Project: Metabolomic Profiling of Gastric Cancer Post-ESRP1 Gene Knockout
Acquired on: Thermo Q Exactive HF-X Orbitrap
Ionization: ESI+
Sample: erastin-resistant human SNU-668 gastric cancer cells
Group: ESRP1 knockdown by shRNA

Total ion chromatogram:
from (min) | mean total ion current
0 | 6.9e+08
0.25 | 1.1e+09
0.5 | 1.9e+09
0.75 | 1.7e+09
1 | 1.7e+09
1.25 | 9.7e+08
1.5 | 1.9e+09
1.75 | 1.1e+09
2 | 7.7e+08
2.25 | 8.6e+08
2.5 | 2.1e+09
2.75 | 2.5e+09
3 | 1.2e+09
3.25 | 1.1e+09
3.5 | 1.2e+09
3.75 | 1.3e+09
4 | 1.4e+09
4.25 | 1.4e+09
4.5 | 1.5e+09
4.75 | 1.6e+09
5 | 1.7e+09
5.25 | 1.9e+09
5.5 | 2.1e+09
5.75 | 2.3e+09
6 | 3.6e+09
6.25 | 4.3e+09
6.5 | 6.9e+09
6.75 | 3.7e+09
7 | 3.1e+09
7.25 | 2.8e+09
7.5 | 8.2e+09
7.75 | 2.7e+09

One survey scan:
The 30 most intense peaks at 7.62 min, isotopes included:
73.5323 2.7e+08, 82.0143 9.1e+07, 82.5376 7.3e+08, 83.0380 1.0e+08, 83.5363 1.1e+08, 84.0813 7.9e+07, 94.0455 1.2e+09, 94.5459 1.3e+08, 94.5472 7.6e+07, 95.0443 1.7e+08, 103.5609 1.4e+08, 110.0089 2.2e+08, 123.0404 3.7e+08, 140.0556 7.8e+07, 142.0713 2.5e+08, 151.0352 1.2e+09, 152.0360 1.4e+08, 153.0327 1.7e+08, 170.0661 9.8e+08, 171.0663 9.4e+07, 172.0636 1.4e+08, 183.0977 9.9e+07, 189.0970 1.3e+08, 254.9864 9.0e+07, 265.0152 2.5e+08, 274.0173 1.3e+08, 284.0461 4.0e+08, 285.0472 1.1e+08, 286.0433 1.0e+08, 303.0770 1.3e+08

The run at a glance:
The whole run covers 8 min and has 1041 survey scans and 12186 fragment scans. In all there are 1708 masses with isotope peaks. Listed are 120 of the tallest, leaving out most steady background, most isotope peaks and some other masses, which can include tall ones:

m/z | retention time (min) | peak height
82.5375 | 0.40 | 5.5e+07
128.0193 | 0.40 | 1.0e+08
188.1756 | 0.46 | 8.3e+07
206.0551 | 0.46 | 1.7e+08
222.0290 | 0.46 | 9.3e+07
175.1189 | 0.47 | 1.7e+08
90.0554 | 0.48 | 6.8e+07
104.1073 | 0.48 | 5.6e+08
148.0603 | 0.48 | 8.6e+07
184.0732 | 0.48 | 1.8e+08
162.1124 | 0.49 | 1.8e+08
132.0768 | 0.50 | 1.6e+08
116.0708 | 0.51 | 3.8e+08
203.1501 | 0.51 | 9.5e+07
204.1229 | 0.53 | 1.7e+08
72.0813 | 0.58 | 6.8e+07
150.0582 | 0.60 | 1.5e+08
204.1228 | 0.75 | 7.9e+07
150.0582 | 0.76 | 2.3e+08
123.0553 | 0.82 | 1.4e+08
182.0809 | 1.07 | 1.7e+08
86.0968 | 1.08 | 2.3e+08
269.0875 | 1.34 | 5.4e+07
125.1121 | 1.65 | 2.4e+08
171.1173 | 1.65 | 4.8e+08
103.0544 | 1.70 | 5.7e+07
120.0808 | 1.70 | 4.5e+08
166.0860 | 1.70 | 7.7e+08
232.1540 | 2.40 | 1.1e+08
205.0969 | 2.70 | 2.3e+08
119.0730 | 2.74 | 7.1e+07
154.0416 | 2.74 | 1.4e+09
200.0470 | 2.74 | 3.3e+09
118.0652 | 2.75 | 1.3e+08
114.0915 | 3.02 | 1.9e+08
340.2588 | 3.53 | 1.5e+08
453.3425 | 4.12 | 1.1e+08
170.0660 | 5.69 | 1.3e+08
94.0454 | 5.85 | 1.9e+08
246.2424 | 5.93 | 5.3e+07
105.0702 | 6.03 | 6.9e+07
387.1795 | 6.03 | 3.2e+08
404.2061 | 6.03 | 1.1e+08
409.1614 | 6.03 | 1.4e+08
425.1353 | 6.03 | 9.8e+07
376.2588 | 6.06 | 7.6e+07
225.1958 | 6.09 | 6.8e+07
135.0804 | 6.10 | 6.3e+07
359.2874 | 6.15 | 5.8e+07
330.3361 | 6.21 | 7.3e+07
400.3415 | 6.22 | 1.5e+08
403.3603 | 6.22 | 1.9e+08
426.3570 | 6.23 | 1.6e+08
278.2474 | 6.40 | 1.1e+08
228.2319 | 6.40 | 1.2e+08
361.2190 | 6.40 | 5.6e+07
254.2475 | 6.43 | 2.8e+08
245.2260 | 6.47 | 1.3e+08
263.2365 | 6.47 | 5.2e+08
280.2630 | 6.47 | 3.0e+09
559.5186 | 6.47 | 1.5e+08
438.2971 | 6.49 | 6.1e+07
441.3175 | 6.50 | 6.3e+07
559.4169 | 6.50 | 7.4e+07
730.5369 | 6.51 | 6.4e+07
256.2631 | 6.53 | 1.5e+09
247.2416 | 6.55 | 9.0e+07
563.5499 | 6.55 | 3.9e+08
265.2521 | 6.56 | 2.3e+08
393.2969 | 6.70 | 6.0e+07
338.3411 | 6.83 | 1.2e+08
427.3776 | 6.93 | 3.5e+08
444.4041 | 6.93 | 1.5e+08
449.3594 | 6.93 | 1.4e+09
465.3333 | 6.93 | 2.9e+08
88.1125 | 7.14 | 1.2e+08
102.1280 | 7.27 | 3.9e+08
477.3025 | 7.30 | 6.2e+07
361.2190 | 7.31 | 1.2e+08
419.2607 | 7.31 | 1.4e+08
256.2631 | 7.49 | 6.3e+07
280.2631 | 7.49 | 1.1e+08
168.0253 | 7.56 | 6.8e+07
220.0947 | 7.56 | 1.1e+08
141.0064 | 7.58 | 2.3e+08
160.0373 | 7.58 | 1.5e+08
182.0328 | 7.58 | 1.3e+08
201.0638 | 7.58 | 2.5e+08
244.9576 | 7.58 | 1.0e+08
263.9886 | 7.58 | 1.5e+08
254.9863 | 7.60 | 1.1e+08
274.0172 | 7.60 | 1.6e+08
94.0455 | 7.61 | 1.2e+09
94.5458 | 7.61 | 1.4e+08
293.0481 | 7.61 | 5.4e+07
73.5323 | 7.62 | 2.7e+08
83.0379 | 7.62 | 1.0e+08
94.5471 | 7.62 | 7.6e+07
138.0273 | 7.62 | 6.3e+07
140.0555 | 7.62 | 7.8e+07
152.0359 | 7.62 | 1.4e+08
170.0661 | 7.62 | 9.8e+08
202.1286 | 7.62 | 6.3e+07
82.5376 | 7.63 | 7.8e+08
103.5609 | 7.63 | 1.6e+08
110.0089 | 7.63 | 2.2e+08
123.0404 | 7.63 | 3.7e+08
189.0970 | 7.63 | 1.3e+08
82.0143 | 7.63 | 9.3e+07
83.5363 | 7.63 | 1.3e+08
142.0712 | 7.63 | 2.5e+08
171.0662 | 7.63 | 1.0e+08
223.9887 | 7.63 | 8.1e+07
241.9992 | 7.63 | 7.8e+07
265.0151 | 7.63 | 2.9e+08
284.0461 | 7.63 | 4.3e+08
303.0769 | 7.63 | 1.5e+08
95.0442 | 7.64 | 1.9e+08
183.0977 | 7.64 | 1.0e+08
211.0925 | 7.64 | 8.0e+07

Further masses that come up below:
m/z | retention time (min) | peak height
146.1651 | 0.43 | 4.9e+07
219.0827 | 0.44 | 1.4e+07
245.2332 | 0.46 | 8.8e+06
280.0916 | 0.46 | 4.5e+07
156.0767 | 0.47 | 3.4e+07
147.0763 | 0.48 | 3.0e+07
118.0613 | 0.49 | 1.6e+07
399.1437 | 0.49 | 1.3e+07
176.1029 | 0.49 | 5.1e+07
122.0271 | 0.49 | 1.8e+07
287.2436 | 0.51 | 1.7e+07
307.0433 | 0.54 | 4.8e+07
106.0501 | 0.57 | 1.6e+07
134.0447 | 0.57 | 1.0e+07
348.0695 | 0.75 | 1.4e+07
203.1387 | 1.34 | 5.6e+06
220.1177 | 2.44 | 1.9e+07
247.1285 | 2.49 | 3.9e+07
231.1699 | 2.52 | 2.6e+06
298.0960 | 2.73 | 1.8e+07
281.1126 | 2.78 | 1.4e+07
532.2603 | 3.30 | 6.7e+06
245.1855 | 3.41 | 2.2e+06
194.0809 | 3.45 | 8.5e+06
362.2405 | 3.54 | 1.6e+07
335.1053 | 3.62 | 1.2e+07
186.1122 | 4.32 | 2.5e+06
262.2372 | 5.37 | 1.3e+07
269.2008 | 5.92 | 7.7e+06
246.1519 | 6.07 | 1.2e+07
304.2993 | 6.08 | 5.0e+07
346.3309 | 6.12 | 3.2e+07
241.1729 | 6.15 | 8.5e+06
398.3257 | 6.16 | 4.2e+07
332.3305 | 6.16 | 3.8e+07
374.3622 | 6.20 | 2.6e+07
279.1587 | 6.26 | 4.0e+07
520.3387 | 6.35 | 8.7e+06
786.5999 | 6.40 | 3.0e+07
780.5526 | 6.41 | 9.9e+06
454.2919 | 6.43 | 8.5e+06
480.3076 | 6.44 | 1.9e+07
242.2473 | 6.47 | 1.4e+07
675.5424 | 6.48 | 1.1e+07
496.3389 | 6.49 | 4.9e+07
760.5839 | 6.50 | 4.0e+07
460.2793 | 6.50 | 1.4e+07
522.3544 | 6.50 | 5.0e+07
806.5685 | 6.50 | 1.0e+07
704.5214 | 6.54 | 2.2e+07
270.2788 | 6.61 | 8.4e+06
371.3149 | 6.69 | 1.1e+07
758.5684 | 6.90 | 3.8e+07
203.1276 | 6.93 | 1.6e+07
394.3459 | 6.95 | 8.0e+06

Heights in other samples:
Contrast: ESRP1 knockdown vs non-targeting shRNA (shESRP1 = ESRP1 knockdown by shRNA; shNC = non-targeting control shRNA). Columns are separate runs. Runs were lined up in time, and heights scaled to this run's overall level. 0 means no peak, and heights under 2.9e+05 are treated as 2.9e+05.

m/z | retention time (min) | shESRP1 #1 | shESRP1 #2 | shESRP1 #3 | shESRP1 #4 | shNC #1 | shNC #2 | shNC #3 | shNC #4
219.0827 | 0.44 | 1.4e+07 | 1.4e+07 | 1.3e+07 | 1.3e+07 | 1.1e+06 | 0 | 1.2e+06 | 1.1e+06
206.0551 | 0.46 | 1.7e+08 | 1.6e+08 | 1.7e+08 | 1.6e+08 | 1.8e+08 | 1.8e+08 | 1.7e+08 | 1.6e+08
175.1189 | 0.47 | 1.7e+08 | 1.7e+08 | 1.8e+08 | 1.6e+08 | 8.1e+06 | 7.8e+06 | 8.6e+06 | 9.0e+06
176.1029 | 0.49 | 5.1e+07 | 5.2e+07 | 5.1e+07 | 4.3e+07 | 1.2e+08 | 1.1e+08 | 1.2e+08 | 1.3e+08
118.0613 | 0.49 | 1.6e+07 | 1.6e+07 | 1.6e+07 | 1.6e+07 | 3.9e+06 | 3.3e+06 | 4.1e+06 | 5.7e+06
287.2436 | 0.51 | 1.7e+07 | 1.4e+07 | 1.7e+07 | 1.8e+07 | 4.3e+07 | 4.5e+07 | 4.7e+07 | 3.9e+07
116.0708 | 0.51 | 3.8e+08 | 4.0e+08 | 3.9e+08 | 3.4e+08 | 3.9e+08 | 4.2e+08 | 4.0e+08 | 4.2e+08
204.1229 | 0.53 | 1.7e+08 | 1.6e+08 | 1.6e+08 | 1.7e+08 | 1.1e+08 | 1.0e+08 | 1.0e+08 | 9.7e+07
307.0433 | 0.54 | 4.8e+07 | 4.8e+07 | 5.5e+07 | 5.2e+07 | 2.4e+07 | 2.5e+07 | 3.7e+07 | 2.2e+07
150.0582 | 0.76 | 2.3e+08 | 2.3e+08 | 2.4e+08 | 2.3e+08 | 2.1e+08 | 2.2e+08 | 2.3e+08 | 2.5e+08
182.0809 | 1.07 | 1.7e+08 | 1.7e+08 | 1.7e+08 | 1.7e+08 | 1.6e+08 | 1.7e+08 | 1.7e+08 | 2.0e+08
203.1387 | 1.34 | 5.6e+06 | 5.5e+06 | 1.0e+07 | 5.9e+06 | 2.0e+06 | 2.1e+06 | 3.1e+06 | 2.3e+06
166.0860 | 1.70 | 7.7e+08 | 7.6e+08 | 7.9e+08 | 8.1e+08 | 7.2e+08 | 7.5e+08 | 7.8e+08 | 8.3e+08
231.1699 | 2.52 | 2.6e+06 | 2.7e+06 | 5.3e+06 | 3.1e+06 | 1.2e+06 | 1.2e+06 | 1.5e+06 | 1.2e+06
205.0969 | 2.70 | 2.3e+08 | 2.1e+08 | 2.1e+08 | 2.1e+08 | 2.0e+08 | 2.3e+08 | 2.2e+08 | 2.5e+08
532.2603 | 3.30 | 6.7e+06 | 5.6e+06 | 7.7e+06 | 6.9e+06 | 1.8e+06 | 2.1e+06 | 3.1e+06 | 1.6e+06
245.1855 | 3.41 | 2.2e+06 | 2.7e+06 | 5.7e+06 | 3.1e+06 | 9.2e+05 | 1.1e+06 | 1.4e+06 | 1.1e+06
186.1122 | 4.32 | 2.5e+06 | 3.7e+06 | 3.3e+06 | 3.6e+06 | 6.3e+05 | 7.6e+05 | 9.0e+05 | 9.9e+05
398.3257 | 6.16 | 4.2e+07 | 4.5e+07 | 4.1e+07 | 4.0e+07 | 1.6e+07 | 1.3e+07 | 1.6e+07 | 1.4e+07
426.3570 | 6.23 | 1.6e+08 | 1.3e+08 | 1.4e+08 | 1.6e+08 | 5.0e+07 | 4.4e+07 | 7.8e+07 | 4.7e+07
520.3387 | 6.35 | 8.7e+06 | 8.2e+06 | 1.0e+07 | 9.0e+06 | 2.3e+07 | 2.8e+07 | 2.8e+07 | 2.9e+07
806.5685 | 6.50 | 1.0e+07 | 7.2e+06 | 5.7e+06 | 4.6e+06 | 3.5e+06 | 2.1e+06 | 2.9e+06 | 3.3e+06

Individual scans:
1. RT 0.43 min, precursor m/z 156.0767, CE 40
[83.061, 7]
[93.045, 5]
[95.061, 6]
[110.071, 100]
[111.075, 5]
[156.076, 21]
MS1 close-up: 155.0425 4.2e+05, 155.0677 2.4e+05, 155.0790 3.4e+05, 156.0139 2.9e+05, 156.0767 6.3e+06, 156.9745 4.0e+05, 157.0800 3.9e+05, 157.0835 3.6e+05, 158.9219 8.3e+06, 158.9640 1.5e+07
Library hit: histidine; C6H9N3O2; [M+H]+; NC(Cc1cnc[nH]1)C(=O)O. Compound class: Organic acids and derivatives / Carboxylic acids and derivatives.
Assigned peaks:
- 156.076: precursor
- 110.071: C5H8N3+ histidine immonium
- 95.061: C5H7N2+ loss of CH3NO2
- 93.045: C5H5N2+ loss of CH5NO2
- 83.061: C4H7N2+ loss of C2H3NO2

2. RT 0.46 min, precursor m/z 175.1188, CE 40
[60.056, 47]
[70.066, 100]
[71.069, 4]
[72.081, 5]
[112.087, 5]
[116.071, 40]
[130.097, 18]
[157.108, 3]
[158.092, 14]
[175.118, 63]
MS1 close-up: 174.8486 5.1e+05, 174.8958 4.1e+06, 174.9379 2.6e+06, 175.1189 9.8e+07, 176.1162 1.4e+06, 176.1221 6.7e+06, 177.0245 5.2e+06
Neutral formula C6H14N4O2 ([M+H]+); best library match Arginine, SMILES C(CNC(=N)N)CC(N)C(=O)O.
Assigned peaks:
- 175.118: precursor
- 158.092: C6H12N3O2+ loss of NH3
- 130.097: C5H12N3O+ loss of CH3NO
- 116.071: C5H10NO2+ loss of CH5N3
- 112.087: C5H10N3+ loss of CH5NO2
- 72.081: C4H10N+
- 70.066: C4H8N+

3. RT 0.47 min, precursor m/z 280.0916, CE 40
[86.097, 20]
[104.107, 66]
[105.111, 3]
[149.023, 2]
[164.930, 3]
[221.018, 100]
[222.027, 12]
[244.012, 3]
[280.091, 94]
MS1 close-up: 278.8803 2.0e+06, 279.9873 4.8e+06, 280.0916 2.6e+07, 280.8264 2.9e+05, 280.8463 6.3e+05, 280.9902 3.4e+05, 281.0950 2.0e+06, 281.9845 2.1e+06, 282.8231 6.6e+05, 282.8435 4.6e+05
Level 2: Glycero-3-phosphocholine | C8H20NO6P | [M+Na]+ | C[N+](C)(C)CCOP(=O)([O-])OCC(O)CO. (Lipids and lipid-like molecules > Glycerophospholipids).
Assigned peaks:
- 280.091: precursor
- 221.018: C5H11NaO6P+ loss of C3H9N
- 104.107: C5H14NO+ choline
- 86.097: C5H12N+

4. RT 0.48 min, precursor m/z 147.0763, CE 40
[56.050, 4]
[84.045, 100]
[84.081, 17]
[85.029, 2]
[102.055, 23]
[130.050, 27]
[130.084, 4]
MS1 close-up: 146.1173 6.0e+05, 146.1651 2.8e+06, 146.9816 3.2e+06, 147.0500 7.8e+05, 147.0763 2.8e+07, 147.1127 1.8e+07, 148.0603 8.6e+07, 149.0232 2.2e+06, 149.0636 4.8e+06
Glutamine, C5H10N2O3, [M+H]+, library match (level 2). SMILES C(CC(N)C(=O)O)C(=N)O.
Assigned peaks:
- 130.050: C5H8NO3+ loss of NH3
- 102.055: C4H8NO2+ loss of CH3NO
- 85.029: C4H5O2+ loss of CH6N2O
- 84.045: C4H6NO+ loss of CH5NO2
- 56.050: C3H6N+ loss of C2H5NO3

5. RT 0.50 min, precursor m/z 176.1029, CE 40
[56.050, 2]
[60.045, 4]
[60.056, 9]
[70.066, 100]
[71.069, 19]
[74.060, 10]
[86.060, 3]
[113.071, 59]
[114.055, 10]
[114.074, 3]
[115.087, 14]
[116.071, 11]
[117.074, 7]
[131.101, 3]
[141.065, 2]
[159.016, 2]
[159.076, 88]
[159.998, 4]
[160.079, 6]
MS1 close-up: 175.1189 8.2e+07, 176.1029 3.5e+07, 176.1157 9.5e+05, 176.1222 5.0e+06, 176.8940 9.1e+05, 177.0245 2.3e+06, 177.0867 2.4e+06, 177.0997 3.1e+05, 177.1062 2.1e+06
C6H13N3O3, seen as [M+H]+. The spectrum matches Citrulline, NC(=O)NCCCC(N)C(=O)O (MSI level 2). Class: Carboxylic acids and derivatives.
Assigned peaks:
- 159.076: C6H11N2O3+ loss of NH3
- 141.065: C6H9N2O2+ loss of H2O + NH3
- 116.071: C5H10NO2+ loss of CH4N2O
- 115.087: C5H11N2O+ loss of CH3NO2
- 114.055: C5H8NO2+ loss of CH6N2O
- 113.071: C5H9N2O+ loss of CH5NO2
- 86.060: C4H8NO+ loss of C2H6N2O2
- 70.066: C4H8N+

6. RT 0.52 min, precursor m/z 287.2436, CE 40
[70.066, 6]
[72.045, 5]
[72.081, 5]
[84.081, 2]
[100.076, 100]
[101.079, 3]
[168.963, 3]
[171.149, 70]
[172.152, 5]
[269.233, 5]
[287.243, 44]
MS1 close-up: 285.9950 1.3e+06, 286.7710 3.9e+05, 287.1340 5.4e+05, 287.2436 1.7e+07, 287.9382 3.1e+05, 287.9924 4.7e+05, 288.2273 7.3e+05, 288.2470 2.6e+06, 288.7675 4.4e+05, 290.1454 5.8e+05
Likely N1,N12-Diacetylspermine, CC(=O)NCCCNCCCCNCCCNC(C)=O (C14H30N4O2, [M+H]+). Confidence 0.73. Likely class: Carboximidic acids and derivatives.
Candidates for C14H30N4O2 [M+H]+, with the chance of each:
- N1,N12-Diacetylspermine, CC(=O)NCCCNCCCCNCCCNC(C)=O 73%
- none of these 27%
Assigned peaks:
- 287.243: precursor
- 269.233: C14H29N4O+ loss of H2O
- 171.149: C9H19N2O+
- 100.076: C5H10NO+
- 72.081: C4H10N+
- 72.045: C3H6NO+
- 70.066: C4H8N+

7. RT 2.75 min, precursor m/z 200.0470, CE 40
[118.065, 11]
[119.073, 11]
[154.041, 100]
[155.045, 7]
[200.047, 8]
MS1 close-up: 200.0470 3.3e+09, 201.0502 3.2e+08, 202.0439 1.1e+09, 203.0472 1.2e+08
Putatively Fenclonine (C9H10ClNO2, [M+H]+): NC(Cc1ccc(Cl)cc1)C(=O)O.
Assigned peaks:
- 200.047: precursor
- 154.041: C8H9ClN+ loss of CH2O2
- 119.073: C8H9N+•
- 118.065: C8H8N+ loss of CH3ClO2

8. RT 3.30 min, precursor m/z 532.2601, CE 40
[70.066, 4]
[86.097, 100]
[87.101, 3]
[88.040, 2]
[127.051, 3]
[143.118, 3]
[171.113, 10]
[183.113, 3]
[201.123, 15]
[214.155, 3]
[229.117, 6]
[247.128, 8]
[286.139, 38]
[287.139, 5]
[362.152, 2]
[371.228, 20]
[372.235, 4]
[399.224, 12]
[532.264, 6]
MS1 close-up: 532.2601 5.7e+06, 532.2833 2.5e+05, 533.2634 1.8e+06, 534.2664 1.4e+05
Ion C22H38N5O10+, likely [M+H]+ of C22H37N5O10; structure open. Confidence 0.99.
Assigned peaks:
- 532.264: precursor
- 201.123: C9H17N2O3+
- 171.113: C8H15N2O2+
- 86.097: C5H12N+
- 70.066: C4H8N+

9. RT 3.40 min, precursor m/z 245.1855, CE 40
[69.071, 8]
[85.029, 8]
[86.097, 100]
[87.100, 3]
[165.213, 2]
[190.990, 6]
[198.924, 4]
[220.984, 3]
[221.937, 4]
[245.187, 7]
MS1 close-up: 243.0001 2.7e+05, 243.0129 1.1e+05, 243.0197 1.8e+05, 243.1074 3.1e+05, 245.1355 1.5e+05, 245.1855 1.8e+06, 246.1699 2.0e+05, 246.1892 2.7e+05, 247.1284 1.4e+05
Ion C12H25N2O3+, likely [M+H]+ of C12H24N2O3; structure open. Confidence 0.97.
Candidates for C12H24N2O3 [M+H]+, with the chance of each:
- Isoleucylisoleucine, CCC(C)C(N)C(=O)NC(C(=O)O)C(C)CC 6%
- Leucylleucine, CC(C)CC(N)C(=O)NC(CC(C)C)C(=O)O 5%
- H-Leu-Ile-OH, CCC(C)C(NC(=O)C(N)CC(C)C)C(=O)O 5%
- H-Ile-Leu-OH, CCC(C)C(N)C(=O)NC(CC(C)C)C(=O)O 4%
- none of these 80%
Assigned peaks:
- 245.187: precursor
- 86.097: C5H12N+
- 85.029: C4H5O2+
- 69.071: C5H9+

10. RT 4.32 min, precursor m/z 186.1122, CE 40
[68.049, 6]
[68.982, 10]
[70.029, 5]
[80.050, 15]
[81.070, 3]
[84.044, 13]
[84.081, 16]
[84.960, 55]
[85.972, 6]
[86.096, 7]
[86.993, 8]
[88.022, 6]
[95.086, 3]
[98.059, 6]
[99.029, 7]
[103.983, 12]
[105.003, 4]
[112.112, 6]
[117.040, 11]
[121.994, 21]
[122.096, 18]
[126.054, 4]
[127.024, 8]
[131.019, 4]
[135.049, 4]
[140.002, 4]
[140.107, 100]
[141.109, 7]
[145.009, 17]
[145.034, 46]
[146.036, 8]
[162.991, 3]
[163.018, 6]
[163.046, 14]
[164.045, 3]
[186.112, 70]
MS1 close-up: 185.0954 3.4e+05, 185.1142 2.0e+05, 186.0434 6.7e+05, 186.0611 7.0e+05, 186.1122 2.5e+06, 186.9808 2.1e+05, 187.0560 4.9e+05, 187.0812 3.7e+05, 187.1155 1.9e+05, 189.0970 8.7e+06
Ion C9H16NO3+, likely [M+H]+ of C9H15NO3; structure open.

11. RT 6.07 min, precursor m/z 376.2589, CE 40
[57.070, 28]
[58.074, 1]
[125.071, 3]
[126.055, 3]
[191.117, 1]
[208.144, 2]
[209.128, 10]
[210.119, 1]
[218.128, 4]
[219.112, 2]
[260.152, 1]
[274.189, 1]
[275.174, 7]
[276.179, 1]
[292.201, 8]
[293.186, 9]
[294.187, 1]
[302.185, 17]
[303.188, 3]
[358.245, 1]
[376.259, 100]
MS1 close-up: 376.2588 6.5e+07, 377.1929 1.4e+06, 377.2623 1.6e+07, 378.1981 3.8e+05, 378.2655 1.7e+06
Likely CC(C)(C)C(=O)Nc1cc(NC(=O)C(C)(C)C)cc(NC(=O)C(C)(C)C)c1 (C21H33N3O3, [M+H]+). Confidence 0.75. Likely class: Benzene and substituted derivatives.
Candidates for C21H33N3O3 [M+H]+, with the chance of each:
- CC(C)(C)C(=O)Nc1cc(NC(=O)C(C)(C)C)cc(NC(=O)C(C)(C)C)c1 75%
- none of these 25%
Assigned peaks:
- 376.259: precursor
- 293.186: C16H25N2O3+ loss of C5H9N
- 218.128: C12H16N3O+
- 209.128: C11H17N2O2+
- 208.144: C11H18N3O+
- 191.117: C11H15N2O+
- 126.055: C6H8NO2+
- 125.071: C6H9N2O+
- 57.070: C4H9+

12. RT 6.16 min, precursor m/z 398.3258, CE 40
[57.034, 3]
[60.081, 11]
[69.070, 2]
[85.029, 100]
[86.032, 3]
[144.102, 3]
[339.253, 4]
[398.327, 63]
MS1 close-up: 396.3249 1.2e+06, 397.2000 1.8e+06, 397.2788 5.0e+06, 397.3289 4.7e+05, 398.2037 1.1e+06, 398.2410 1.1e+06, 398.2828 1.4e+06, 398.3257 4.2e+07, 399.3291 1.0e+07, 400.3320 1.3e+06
Fragments are those of a acylcarnitine. Mass fits CAR 16:1, C23H43NO4, as [M+H]+.
Assigned peaks:
- 398.327: precursor
- 339.253: C20H35O4+ loss of C3H9N
- 85.029: C4H5O2+
- 60.081: C3H10N+

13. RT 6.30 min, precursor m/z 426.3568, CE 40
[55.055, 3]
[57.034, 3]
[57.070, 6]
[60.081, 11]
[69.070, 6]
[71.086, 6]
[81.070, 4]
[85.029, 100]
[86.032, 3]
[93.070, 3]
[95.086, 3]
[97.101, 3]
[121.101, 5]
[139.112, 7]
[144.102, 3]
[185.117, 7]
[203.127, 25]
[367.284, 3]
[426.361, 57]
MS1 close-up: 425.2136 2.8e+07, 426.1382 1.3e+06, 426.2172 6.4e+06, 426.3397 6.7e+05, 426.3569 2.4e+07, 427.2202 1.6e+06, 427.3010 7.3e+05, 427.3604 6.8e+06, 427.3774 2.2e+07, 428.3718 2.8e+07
acylcarnitine; CAR 18:1; C25H47NO4; [M+H]+.
Assigned peaks:
- 426.361: precursor
- 203.127: C10H19O4+
- 185.117: C10H17O3+
- 139.112: C9H15O+
- 121.101: C9H13+
- 85.029: C4H5O2+
- 71.086: C5H11+
- 69.070: C5H9+
- 60.081: C3H10N+
- 57.070: C4H9+

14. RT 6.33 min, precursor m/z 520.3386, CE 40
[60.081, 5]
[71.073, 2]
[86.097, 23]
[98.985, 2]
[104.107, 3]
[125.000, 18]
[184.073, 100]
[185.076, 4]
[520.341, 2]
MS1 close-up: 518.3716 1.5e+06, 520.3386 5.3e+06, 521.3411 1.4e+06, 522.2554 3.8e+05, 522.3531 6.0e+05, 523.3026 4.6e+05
[M+H]+ of LPC 18:2, C26H50NO7P (rule-based lipid annotation).
Assigned peaks:
- 520.341: precursor
- 184.073: C5H15NO4P+
- 125.000: C2H6O4P+
- 86.097: C5H12N+
- 60.081: C3H10N+

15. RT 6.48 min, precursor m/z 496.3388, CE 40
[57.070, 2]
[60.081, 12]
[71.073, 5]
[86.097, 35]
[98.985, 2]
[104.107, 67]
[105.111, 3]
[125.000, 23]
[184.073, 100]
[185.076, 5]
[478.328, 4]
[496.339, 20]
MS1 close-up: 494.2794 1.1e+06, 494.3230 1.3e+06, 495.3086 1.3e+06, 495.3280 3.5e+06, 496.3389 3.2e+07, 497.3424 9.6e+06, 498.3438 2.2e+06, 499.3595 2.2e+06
Level 3: LPC 16:0 | C24H50NO7P | [M+H]+.
Assigned peaks:
- 496.339: precursor
- 478.328: C24H49NO6P+ loss of H2O
- 184.073: C5H15NO4P+
- 125.000: C2H6O4P+
- 104.107: C5H14NO+
- 86.097: C5H12N+
- 60.081: C3H10N+

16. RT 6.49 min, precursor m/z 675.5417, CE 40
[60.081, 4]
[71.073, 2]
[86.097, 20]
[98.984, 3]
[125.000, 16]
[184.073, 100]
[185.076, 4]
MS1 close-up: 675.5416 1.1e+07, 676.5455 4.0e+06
SM 32:1;O2, C37H75N2O6P, [M+H]+; sphingomyelin by its class-specific fragments.
Assigned peaks:
- 184.073: C5H15NO4P+
- 125.000: C2H6O4P+
- 86.097: C5H12N+
- 60.081: C3H10N+

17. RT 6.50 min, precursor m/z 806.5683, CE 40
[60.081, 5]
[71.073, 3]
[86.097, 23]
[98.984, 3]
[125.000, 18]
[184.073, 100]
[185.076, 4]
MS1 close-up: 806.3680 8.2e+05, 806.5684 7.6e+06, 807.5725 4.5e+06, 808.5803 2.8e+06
PC 38:6, C46H80NO8P, [M+H]+; phosphatidylcholine by its class-specific fragments. Only the total of carbons and double bonds is known.
Assigned peaks:
- 184.073: C5H15NO4P+
- 125.000: C2H6O4P+
- 86.097: C5H12N+
- 60.081: C3H10N+

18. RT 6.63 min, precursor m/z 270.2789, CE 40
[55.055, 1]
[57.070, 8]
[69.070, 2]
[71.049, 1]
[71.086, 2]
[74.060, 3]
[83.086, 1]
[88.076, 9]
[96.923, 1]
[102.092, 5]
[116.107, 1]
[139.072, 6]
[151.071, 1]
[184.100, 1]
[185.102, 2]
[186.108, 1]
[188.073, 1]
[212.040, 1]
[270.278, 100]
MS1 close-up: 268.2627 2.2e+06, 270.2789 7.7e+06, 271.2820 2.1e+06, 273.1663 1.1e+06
Tentatively Heptadecanamide, CCCCCCCCCCCCCCCCC(N)=O or a related isomer (C17H35NO, [M+H]+). Confidence 0.56. Likely class: Fatty Acyls.
Assigned peaks:
- 270.278: precursor
- 116.107: C6H14NO+
- 102.092: C5H12NO+
- 88.076: C4H10NO+
- 83.086: C6H11+
- 74.060: C3H8NO+
- 71.086: C5H11+
- 71.049: C4H7O+
- 69.070: C5H9+
- 57.070: C4H9+
- 55.055: C4H7+

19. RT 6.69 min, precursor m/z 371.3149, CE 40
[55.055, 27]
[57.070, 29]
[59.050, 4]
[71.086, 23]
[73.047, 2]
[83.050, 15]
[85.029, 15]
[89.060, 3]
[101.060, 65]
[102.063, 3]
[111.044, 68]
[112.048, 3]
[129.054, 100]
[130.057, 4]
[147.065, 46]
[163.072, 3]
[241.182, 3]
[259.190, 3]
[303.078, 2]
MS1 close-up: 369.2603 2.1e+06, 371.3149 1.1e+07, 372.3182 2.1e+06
[M+H]+ of Di(2-ethylhexyl) adipate (C22H42O4); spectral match. CCCCC(CC)COC(=O)CCCCC(=O)OCC(CC)CCCC.
Assigned peaks:
- 259.190: C14H27O4+
- 147.065: C6H11O4+
- 129.054: C6H9O3+
- 111.044: C6H7O2+
- 101.060: C5H9O2+
- 83.050: C5H7O+
- 71.086: C5H11+
- 57.070: C4H9+
- 55.055: C4H7+

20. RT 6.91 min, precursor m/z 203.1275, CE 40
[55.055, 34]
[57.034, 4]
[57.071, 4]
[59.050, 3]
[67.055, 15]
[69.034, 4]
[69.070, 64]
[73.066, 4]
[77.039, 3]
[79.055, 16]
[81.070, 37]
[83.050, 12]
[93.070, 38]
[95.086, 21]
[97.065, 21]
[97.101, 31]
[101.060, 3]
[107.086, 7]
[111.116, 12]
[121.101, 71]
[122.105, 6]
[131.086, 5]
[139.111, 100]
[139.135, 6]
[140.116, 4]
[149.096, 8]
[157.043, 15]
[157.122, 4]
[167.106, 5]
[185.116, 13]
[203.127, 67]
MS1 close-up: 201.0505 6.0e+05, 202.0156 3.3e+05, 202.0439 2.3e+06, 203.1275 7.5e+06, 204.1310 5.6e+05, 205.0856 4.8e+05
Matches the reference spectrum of Sebacic acid. Formula C10H18O4, ion [M+H]+, structure O=C(O)CCCCCCCCC(=O)O.
Assigned peaks:
- 203.127: precursor
- 149.096: C10H13O+ loss of 3 H2O
- 139.111: C9H15O+ loss of CH2O2 + H2O
- 131.086: C10H11+
- 121.101: C9H13+
- 111.116: C8H15+ loss of C2H4O4
- 107.086: C8H11+
- 97.101: C7H13+
- 97.065: C6H9O+
- 95.086: C7H11+
- 93.070: C7H9+
- 83.050: C5H7O+
- 81.070: C6H9+
- 79.055: C6H7+
- 69.070: C5H9+
- 67.055: C5H7+
- 55.055: C4H7+

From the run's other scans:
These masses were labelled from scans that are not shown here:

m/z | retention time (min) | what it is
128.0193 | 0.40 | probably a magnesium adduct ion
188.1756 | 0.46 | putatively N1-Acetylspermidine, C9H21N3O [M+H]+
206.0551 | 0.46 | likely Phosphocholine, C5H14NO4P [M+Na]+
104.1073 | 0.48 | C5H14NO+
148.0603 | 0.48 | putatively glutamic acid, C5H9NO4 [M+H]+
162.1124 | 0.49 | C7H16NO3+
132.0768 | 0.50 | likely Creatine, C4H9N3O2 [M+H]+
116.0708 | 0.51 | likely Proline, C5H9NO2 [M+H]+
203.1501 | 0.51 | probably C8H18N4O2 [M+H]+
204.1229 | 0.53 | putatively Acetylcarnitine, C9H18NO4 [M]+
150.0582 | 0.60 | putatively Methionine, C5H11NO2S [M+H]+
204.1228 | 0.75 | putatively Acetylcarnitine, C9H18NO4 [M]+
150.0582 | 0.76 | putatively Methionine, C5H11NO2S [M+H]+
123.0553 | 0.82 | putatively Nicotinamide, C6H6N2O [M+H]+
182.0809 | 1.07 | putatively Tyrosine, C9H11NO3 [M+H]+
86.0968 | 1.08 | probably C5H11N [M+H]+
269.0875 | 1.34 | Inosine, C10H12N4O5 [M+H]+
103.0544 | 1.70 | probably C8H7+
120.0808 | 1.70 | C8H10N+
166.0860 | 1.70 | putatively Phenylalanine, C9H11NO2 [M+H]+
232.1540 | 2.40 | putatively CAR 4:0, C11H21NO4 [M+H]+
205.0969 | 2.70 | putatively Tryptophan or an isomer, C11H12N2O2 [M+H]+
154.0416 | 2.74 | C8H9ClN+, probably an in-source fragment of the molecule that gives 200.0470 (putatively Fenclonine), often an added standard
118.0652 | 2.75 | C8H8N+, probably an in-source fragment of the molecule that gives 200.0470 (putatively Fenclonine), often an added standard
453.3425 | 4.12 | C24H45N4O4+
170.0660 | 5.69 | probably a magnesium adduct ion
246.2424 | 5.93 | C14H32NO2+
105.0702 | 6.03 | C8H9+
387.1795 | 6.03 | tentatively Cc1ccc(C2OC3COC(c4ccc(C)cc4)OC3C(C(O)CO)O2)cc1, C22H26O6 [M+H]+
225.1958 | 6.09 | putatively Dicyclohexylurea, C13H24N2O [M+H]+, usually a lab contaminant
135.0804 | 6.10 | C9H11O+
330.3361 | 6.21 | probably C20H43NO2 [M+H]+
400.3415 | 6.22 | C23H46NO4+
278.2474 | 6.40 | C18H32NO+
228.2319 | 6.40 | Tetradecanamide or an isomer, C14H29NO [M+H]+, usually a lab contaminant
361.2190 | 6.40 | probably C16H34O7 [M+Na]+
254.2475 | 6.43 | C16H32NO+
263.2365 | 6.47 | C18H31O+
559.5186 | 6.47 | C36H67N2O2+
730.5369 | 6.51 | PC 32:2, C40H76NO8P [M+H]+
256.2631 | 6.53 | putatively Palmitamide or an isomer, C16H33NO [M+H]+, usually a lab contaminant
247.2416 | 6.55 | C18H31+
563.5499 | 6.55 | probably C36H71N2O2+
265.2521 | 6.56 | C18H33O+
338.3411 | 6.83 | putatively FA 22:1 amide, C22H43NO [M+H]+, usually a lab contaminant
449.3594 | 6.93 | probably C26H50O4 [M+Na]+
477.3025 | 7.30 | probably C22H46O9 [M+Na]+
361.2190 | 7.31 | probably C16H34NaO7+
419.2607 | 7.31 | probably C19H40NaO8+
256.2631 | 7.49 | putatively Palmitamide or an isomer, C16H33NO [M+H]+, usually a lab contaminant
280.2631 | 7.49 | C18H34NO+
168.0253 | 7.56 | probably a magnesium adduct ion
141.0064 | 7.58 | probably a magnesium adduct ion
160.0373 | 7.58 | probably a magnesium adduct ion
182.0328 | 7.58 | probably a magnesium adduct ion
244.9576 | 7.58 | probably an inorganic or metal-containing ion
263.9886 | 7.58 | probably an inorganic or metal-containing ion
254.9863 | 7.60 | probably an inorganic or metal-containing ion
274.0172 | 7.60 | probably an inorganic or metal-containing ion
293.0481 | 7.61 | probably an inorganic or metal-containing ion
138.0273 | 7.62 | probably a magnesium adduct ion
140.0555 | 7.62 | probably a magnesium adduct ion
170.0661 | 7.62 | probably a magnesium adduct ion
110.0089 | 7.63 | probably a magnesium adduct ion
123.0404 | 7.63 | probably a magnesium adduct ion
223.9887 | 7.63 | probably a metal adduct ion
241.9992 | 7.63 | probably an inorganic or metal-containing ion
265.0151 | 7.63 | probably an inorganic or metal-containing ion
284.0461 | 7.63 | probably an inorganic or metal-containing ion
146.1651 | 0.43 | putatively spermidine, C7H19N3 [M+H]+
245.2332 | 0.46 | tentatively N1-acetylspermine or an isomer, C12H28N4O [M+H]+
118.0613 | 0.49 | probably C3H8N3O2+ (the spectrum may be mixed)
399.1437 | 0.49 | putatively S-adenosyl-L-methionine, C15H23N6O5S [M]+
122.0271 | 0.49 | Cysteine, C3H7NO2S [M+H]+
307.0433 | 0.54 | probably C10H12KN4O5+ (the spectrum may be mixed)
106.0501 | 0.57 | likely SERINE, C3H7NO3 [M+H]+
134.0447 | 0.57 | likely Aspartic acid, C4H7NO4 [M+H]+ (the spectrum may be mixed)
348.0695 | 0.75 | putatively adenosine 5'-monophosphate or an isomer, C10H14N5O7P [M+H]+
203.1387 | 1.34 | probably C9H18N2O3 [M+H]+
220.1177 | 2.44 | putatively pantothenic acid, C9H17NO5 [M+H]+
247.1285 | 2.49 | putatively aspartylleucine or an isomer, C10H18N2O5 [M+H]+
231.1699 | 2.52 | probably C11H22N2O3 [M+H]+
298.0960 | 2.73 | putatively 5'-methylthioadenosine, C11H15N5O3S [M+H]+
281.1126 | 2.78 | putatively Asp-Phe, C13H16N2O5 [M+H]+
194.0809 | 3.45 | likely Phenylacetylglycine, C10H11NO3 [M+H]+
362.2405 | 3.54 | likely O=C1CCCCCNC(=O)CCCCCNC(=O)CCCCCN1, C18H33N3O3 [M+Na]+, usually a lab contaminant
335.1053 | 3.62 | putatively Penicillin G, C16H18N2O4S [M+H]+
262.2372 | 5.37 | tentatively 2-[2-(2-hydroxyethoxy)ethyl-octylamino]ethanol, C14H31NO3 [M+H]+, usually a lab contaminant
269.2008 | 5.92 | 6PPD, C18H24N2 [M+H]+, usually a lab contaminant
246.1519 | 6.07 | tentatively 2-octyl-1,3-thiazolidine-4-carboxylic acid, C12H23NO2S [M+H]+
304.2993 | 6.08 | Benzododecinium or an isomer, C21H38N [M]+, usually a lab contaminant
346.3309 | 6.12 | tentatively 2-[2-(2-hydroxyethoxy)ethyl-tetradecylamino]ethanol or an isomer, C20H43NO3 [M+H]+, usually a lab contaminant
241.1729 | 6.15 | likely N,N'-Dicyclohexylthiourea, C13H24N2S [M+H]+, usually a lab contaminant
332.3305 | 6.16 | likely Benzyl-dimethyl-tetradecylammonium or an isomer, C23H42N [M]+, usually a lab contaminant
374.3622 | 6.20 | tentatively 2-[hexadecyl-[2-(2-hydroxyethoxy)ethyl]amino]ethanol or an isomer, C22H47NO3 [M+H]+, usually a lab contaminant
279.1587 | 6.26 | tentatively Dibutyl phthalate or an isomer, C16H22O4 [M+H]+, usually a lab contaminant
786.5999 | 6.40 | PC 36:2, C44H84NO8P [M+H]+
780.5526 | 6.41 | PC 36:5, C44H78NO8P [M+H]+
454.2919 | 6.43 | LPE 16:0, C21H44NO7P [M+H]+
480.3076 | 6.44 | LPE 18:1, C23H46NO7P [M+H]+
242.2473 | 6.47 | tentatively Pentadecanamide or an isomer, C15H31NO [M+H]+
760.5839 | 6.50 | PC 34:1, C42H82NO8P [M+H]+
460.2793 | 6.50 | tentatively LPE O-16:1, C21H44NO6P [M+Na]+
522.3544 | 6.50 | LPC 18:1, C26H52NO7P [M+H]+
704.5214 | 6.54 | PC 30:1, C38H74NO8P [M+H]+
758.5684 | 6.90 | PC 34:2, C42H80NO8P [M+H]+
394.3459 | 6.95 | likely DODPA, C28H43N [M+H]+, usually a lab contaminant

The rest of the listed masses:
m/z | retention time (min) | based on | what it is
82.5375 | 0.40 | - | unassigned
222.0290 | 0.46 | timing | probably [M+K]+ of the molecule that gives 206.0551 (likely Phosphocholine)
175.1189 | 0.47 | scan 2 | putatively Arginine, C6H14N4O2 [M+H]+
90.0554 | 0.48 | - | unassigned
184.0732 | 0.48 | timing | probably [M+H]+ of the molecule that gives 206.0551 (likely Phosphocholine)
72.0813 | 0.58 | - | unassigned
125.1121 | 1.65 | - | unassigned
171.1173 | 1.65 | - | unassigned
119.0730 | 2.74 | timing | probably an in-source fragment of the molecule that gives 200.0470 (putatively Fenclonine), often an added standard
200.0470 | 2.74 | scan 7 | putatively Fenclonine, C9H10ClNO2 [M+H]+, often an added standard
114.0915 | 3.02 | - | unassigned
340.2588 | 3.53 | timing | probably [M+H]+ of the molecule that gives 362.2405 (likely O=C1CCCCCNC(=O)CCCCCNC(=O)CCCCCN1), usually a lab contaminant
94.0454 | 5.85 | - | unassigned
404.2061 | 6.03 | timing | probably [M+NH4]+ of the molecule that gives 387.1795 (C22H26O6)
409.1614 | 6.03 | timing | probably [M+Na]+ of the molecule that gives 387.1795 (C22H26O6)
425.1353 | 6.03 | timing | probably [M+K]+ of the molecule that gives 387.1795 (C22H26O6)
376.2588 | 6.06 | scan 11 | likely CC(C)(C)C(=O)Nc1cc(NC(=O)C(C)(C)C)cc(NC(=O)C(C)(C)C)c1, C21H33N3O3 [M+H]+, usually a lab contaminant
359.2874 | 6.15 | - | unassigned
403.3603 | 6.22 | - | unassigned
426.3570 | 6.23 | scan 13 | CAR 18:1, C25H47NO4 [M+H]+
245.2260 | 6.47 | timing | probably [M+H-H2O]+ of the molecule that gives 263.2365 (C18H30O)
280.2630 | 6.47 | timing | probably [M+NH4]+ of the molecule that gives 263.2365 (C18H30O)
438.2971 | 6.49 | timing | probably [M+H]+ of the molecule that gives 460.2793 (tentatively LPE O-16:1)
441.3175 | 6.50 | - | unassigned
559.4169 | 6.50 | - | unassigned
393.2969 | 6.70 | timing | probably [M+Na]+ of the molecule that gives 371.3149 (putatively Di(2-ethylhexyl) adipate), usually a lab contaminant
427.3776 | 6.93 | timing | probably [M+H]+ of the molecule that gives 449.3594 (C26H50O4)
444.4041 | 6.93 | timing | probably [M+NH4]+ of the molecule that gives 449.3594 (C26H50O4)
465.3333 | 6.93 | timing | probably [M+K]+ of the molecule that gives 449.3594 (C26H50O4)
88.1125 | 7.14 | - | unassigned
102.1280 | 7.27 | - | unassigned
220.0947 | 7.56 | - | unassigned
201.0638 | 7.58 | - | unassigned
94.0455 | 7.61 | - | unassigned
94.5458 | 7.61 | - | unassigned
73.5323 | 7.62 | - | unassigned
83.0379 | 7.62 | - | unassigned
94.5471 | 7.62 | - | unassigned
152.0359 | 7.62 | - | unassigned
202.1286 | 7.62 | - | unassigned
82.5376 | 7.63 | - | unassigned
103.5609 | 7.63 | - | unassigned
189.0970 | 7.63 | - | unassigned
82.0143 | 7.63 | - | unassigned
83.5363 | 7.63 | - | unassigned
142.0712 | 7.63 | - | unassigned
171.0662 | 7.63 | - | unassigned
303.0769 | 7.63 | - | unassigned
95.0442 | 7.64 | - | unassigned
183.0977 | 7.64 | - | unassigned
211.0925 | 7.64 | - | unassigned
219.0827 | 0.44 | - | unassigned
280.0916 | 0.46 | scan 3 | putatively Glycero-3-phosphocholine, C8H20NO6P [M+Na]+
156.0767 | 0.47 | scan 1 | putatively histidine, C6H9N3O2 [M+H]+
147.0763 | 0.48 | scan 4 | putatively Glutamine, C5H10N2O3 [M+H]+
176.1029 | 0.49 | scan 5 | putatively Citrulline, C6H13N3O3 [M+H]+
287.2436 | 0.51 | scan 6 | likely N1,N12-Diacetylspermine, C14H30N4O2 [M+H]+
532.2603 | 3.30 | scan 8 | probably C22H37N5O10 [M+H]+
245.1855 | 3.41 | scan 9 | probably C12H24N2O3 [M+H]+
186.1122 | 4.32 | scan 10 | probably C9H15NO3 [M+H]+
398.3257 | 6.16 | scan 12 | CAR 16:1, C23H43NO4 [M+H]+
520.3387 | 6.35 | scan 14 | LPC 18:2, C26H50NO7P [M+H]+
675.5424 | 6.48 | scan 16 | SM 32:1;O2, C37H75N2O6P [M+H]+
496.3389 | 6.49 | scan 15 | LPC 16:0, C24H50NO7P [M+H]+
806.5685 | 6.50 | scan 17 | PC 38:6, C46H80NO8P [M+H]+
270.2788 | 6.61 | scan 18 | tentatively Heptadecanamide or an isomer, C17H35NO [M+H]+, usually a lab contaminant
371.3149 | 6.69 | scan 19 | putatively Di(2-ethylhexyl) adipate, C22H42O4 [M+H]+, usually a lab contaminant
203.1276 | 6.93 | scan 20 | putatively Sebacic acid, C10H18O4 [M+H]+

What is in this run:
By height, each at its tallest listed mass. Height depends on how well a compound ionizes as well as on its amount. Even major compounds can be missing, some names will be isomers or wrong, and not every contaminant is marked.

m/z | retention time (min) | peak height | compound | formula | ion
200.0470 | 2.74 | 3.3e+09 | putatively Fenclonine, often an added standard | C9H10ClNO2 | [M+H]+
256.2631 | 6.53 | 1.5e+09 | putatively Palmitamide or an isomer, usually a lab contaminant | C16H33NO | [M+H]+
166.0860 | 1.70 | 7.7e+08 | putatively Phenylalanine | C9H11NO2 | [M+H]+
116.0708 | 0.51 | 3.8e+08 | likely Proline | C5H9NO2 | [M+H]+
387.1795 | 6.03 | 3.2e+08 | tentatively Cc1ccc(C2OC3COC(c4ccc(C)cc4)OC3C(C(O)CO)O2)cc1 | C22H26O6 | [M+H]+
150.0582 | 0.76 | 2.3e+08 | putatively Methionine | C5H11NO2S | [M+H]+
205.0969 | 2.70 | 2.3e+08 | putatively Tryptophan or an isomer | C11H12N2O2 | [M+H]+
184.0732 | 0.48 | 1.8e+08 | likely Phosphocholine | C5H14NO4P | probably [M+H]+
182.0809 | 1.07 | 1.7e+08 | putatively Tyrosine | C9H11NO3 | [M+H]+
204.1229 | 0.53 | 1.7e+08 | putatively Acetylcarnitine | C9H18NO4 | [M]+
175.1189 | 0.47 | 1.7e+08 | putatively Arginine | C6H14N4O2 | [M+H]+
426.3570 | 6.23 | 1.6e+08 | CAR 18:1 | C25H47NO4 | [M+H]+
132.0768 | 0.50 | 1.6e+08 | likely Creatine | C4H9N3O2 | [M+H]+
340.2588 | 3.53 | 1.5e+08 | likely O=C1CCCCCNC(=O)CCCCCNC(=O)CCCCCN1, usually a lab contaminant | C18H33N3O3 | probably [M+H]+
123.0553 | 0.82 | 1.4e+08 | putatively Nicotinamide | C6H6N2O | [M+H]+
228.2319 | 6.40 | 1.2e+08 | Tetradecanamide or an isomer, usually a lab contaminant | C14H29NO | [M+H]+
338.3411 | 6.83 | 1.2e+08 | putatively FA 22:1 amide, usually a lab contaminant | C22H43NO | [M+H]+
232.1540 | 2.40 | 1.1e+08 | putatively CAR 4:0 | C11H21NO4 | [M+H]+
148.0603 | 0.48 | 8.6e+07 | putatively glutamic acid | C5H9NO4 | [M+H]+
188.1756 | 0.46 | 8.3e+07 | putatively N1-Acetylspermidine | C9H21N3O | [M+H]+
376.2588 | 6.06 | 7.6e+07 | likely CC(C)(C)C(=O)Nc1cc(NC(=O)C(C)(C)C)cc(NC(=O)C(C)(C)C)c1, usually a lab contaminant | C21H33N3O3 | [M+H]+
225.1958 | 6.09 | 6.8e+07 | putatively Dicyclohexylurea, usually a lab contaminant | C13H24N2O | [M+H]+
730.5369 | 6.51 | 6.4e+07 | PC 32:2 | C40H76NO8P | [M+H]+
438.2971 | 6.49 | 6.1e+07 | tentatively LPE O-16:1 | C21H44NO6P | probably [M+H]+
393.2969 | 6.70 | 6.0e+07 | putatively Di(2-ethylhexyl) adipate, usually a lab contaminant | C22H42O4 | probably [M+Na]+
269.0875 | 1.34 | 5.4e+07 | Inosine | C10H12N4O5 | [M+H]+
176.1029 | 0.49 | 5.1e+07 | putatively Citrulline | C6H13N3O3 | [M+H]+
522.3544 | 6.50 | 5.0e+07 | LPC 18:1 | C26H52NO7P | [M+H]+
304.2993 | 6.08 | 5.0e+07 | Benzododecinium or an isomer, usually a lab contaminant | C21H38N | [M]+
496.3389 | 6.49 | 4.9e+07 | LPC 16:0 | C24H50NO7P | [M+H]+
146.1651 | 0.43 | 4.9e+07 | putatively spermidine | C7H19N3 | [M+H]+
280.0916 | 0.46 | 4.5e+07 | putatively Glycero-3-phosphocholine | C8H20NO6P | [M+Na]+
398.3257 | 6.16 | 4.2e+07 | CAR 16:1 | C23H43NO4 | [M+H]+
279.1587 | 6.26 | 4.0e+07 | tentatively Dibutyl phthalate or an isomer, usually a lab contaminant | C16H22O4 | [M+H]+
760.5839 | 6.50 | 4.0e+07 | PC 34:1 | C42H82NO8P | [M+H]+
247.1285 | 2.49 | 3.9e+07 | putatively aspartylleucine or an isomer | C10H18N2O5 | [M+H]+
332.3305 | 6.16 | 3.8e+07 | likely Benzyl-dimethyl-tetradecylammonium or an isomer, usually a lab contaminant | C23H42N | [M]+
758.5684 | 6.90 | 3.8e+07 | PC 34:2 | C42H80NO8P | [M+H]+
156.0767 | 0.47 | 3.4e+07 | putatively histidine | C6H9N3O2 | [M+H]+
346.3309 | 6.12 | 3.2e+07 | tentatively 2-[2-(2-hydroxyethoxy)ethyl-tetradecylamino]ethanol or an isomer, usually a lab contaminant | C20H43NO3 | [M+H]+
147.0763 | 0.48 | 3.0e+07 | putatively Glutamine | C5H10N2O3 | [M+H]+
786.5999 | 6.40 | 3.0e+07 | PC 36:2 | C44H84NO8P | [M+H]+
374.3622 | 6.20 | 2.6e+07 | tentatively 2-[hexadecyl-[2-(2-hydroxyethoxy)ethyl]amino]ethanol or an isomer, usually a lab contaminant | C22H47NO3 | [M+H]+
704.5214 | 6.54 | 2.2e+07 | PC 30:1 | C38H74NO8P | [M+H]+
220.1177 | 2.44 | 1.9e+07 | putatively pantothenic acid | C9H17NO5 | [M+H]+
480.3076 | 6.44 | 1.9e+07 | LPE 18:1 | C23H46NO7P | [M+H]+
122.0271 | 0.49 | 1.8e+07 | Cysteine | C3H7NO2S | [M+H]+
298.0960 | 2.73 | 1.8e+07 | putatively 5'-methylthioadenosine | C11H15N5O3S | [M+H]+
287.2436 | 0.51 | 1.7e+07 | likely N1,N12-Diacetylspermine | C14H30N4O2 | [M+H]+
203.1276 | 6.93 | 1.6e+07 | putatively Sebacic acid | C10H18O4 | [M+H]+
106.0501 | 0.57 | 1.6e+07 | likely SERINE | C3H7NO3 | [M+H]+
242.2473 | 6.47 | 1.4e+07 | tentatively Pentadecanamide or an isomer | C15H31NO | [M+H]+
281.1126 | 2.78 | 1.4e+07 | putatively Asp-Phe | C13H16N2O5 | [M+H]+
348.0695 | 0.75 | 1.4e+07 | putatively adenosine 5'-monophosphate or an isomer | C10H14N5O7P | [M+H]+
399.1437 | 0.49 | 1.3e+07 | putatively S-adenosyl-L-methionine | C15H23N6O5S | [M]+
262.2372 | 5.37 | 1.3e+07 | tentatively 2-[2-(2-hydroxyethoxy)ethyl-octylamino]ethanol, usually a lab contaminant | C14H31NO3 | [M+H]+
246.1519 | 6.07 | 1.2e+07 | tentatively 2-octyl-1,3-thiazolidine-4-carboxylic acid | C12H23NO2S | [M+H]+
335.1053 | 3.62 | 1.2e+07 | putatively Penicillin G | C16H18N2O4S | [M+H]+
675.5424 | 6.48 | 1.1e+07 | SM 32:1;O2 | C37H75N2O6P | [M+H]+
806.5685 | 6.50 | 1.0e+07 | PC 38:6 | C46H80NO8P | [M+H]+
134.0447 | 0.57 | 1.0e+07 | likely Aspartic acid (the spectrum may be mixed) | C4H7NO4 | [M+H]+
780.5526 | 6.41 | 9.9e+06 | PC 36:5 | C44H78NO8P | [M+H]+
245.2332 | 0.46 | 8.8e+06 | tentatively N1-acetylspermine or an isomer | C12H28N4O | [M+H]+
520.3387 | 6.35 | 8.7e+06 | LPC 18:2 | C26H50NO7P | [M+H]+
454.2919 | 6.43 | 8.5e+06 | LPE 16:0 | C21H44NO7P | [M+H]+
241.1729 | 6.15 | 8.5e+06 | likely N,N'-Dicyclohexylthiourea, usually a lab contaminant | C13H24N2S | [M+H]+
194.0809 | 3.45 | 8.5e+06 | likely Phenylacetylglycine | C10H11NO3 | [M+H]+
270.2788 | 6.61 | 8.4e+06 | tentatively Heptadecanamide or an isomer, usually a lab contaminant | C17H35NO | [M+H]+
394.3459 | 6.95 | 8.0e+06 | likely DODPA, usually a lab contaminant | C28H43N | [M+H]+
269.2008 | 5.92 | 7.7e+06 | 6PPD, usually a lab contaminant | C18H24N2 | [M+H]+

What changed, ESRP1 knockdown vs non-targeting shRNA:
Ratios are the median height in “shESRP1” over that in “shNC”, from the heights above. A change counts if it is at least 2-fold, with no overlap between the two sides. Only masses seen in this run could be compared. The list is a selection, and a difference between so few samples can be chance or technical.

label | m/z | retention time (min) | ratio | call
putatively Arginine, C6H14N4O2 [M+H]+ | 175.1189 | 0.47 | 20 | up in shESRP1
unassigned | 219.0827 | 0.44 | 12 | up in shESRP1
probably C9H15NO3 [M+H]+ | 186.1122 | 4.32 | 4.2 | up in shESRP1
probably C3H8N3O2+ (the spectrum may be mixed) | 118.0613 | 0.49 | 4 | up in shESRP1
probably C22H37N5O10 [M+H]+ | 532.2603 | 3.30 | 3.5 | up in shESRP1
CAR 18:1, C25H47NO4 [M+H]+ | 426.3570 | 6.23 | 3.1 | up in shESRP1
CAR 16:1, C23H43NO4 [M+H]+ | 398.3257 | 6.16 | 2.8 | up in shESRP1
probably C12H24N2O3 [M+H]+ | 245.1855 | 3.41 | 2.6 | up in shESRP1
probably C9H18N2O3 [M+H]+ | 203.1387 | 1.34 | 2.6 | up in shESRP1
probably C11H22N2O3 [M+H]+ | 231.1699 | 2.52 | 2.4 | up in shESRP1
PC 38:6, C46H80NO8P [M+H]+ | 806.5685 | 6.50 | 2.1 | up in shESRP1
probably C10H12KN4O5+ (the spectrum may be mixed) | 307.0433 | 0.54 | 2.04 | up in shESRP1
putatively Acetylcarnitine, C9H18NO4 [M]+ | 204.1229 | 0.53 | 1.6 | no clear difference
putatively Methionine, C5H11NO2S [M+H]+ | 150.0582 | 0.76 | 1 | no clear difference
putatively Phenylalanine, C9H11NO2 [M+H]+ | 166.0860 | 1.70 | 1 | no clear difference
putatively Tyrosine, C9H11NO3 [M+H]+ | 182.0809 | 1.07 | 1 | no clear difference
likely Phosphocholine, C5H14NO4P [M+Na]+ | 206.0551 | 0.46 | 0.94 | no clear difference
likely Proline, C5H9NO2 [M+H]+ | 116.0708 | 0.51 | 0.94 | no clear difference
putatively Tryptophan or an isomer, C11H12N2O2 [M+H]+ | 205.0969 | 2.70 | 0.93 | no clear difference
putatively Citrulline, C6H13N3O3 [M+H]+ | 176.1029 | 0.49 | 0.42 | down in shESRP1
likely N1,N12-Diacetylspermine, C14H30N4O2 [M+H]+ | 287.2436 | 0.51 | 0.39 | down in shESRP1
LPC 18:2, C26H50NO7P [M+H]+ | 520.3387 | 6.35 | 0.32 | down in shESRP1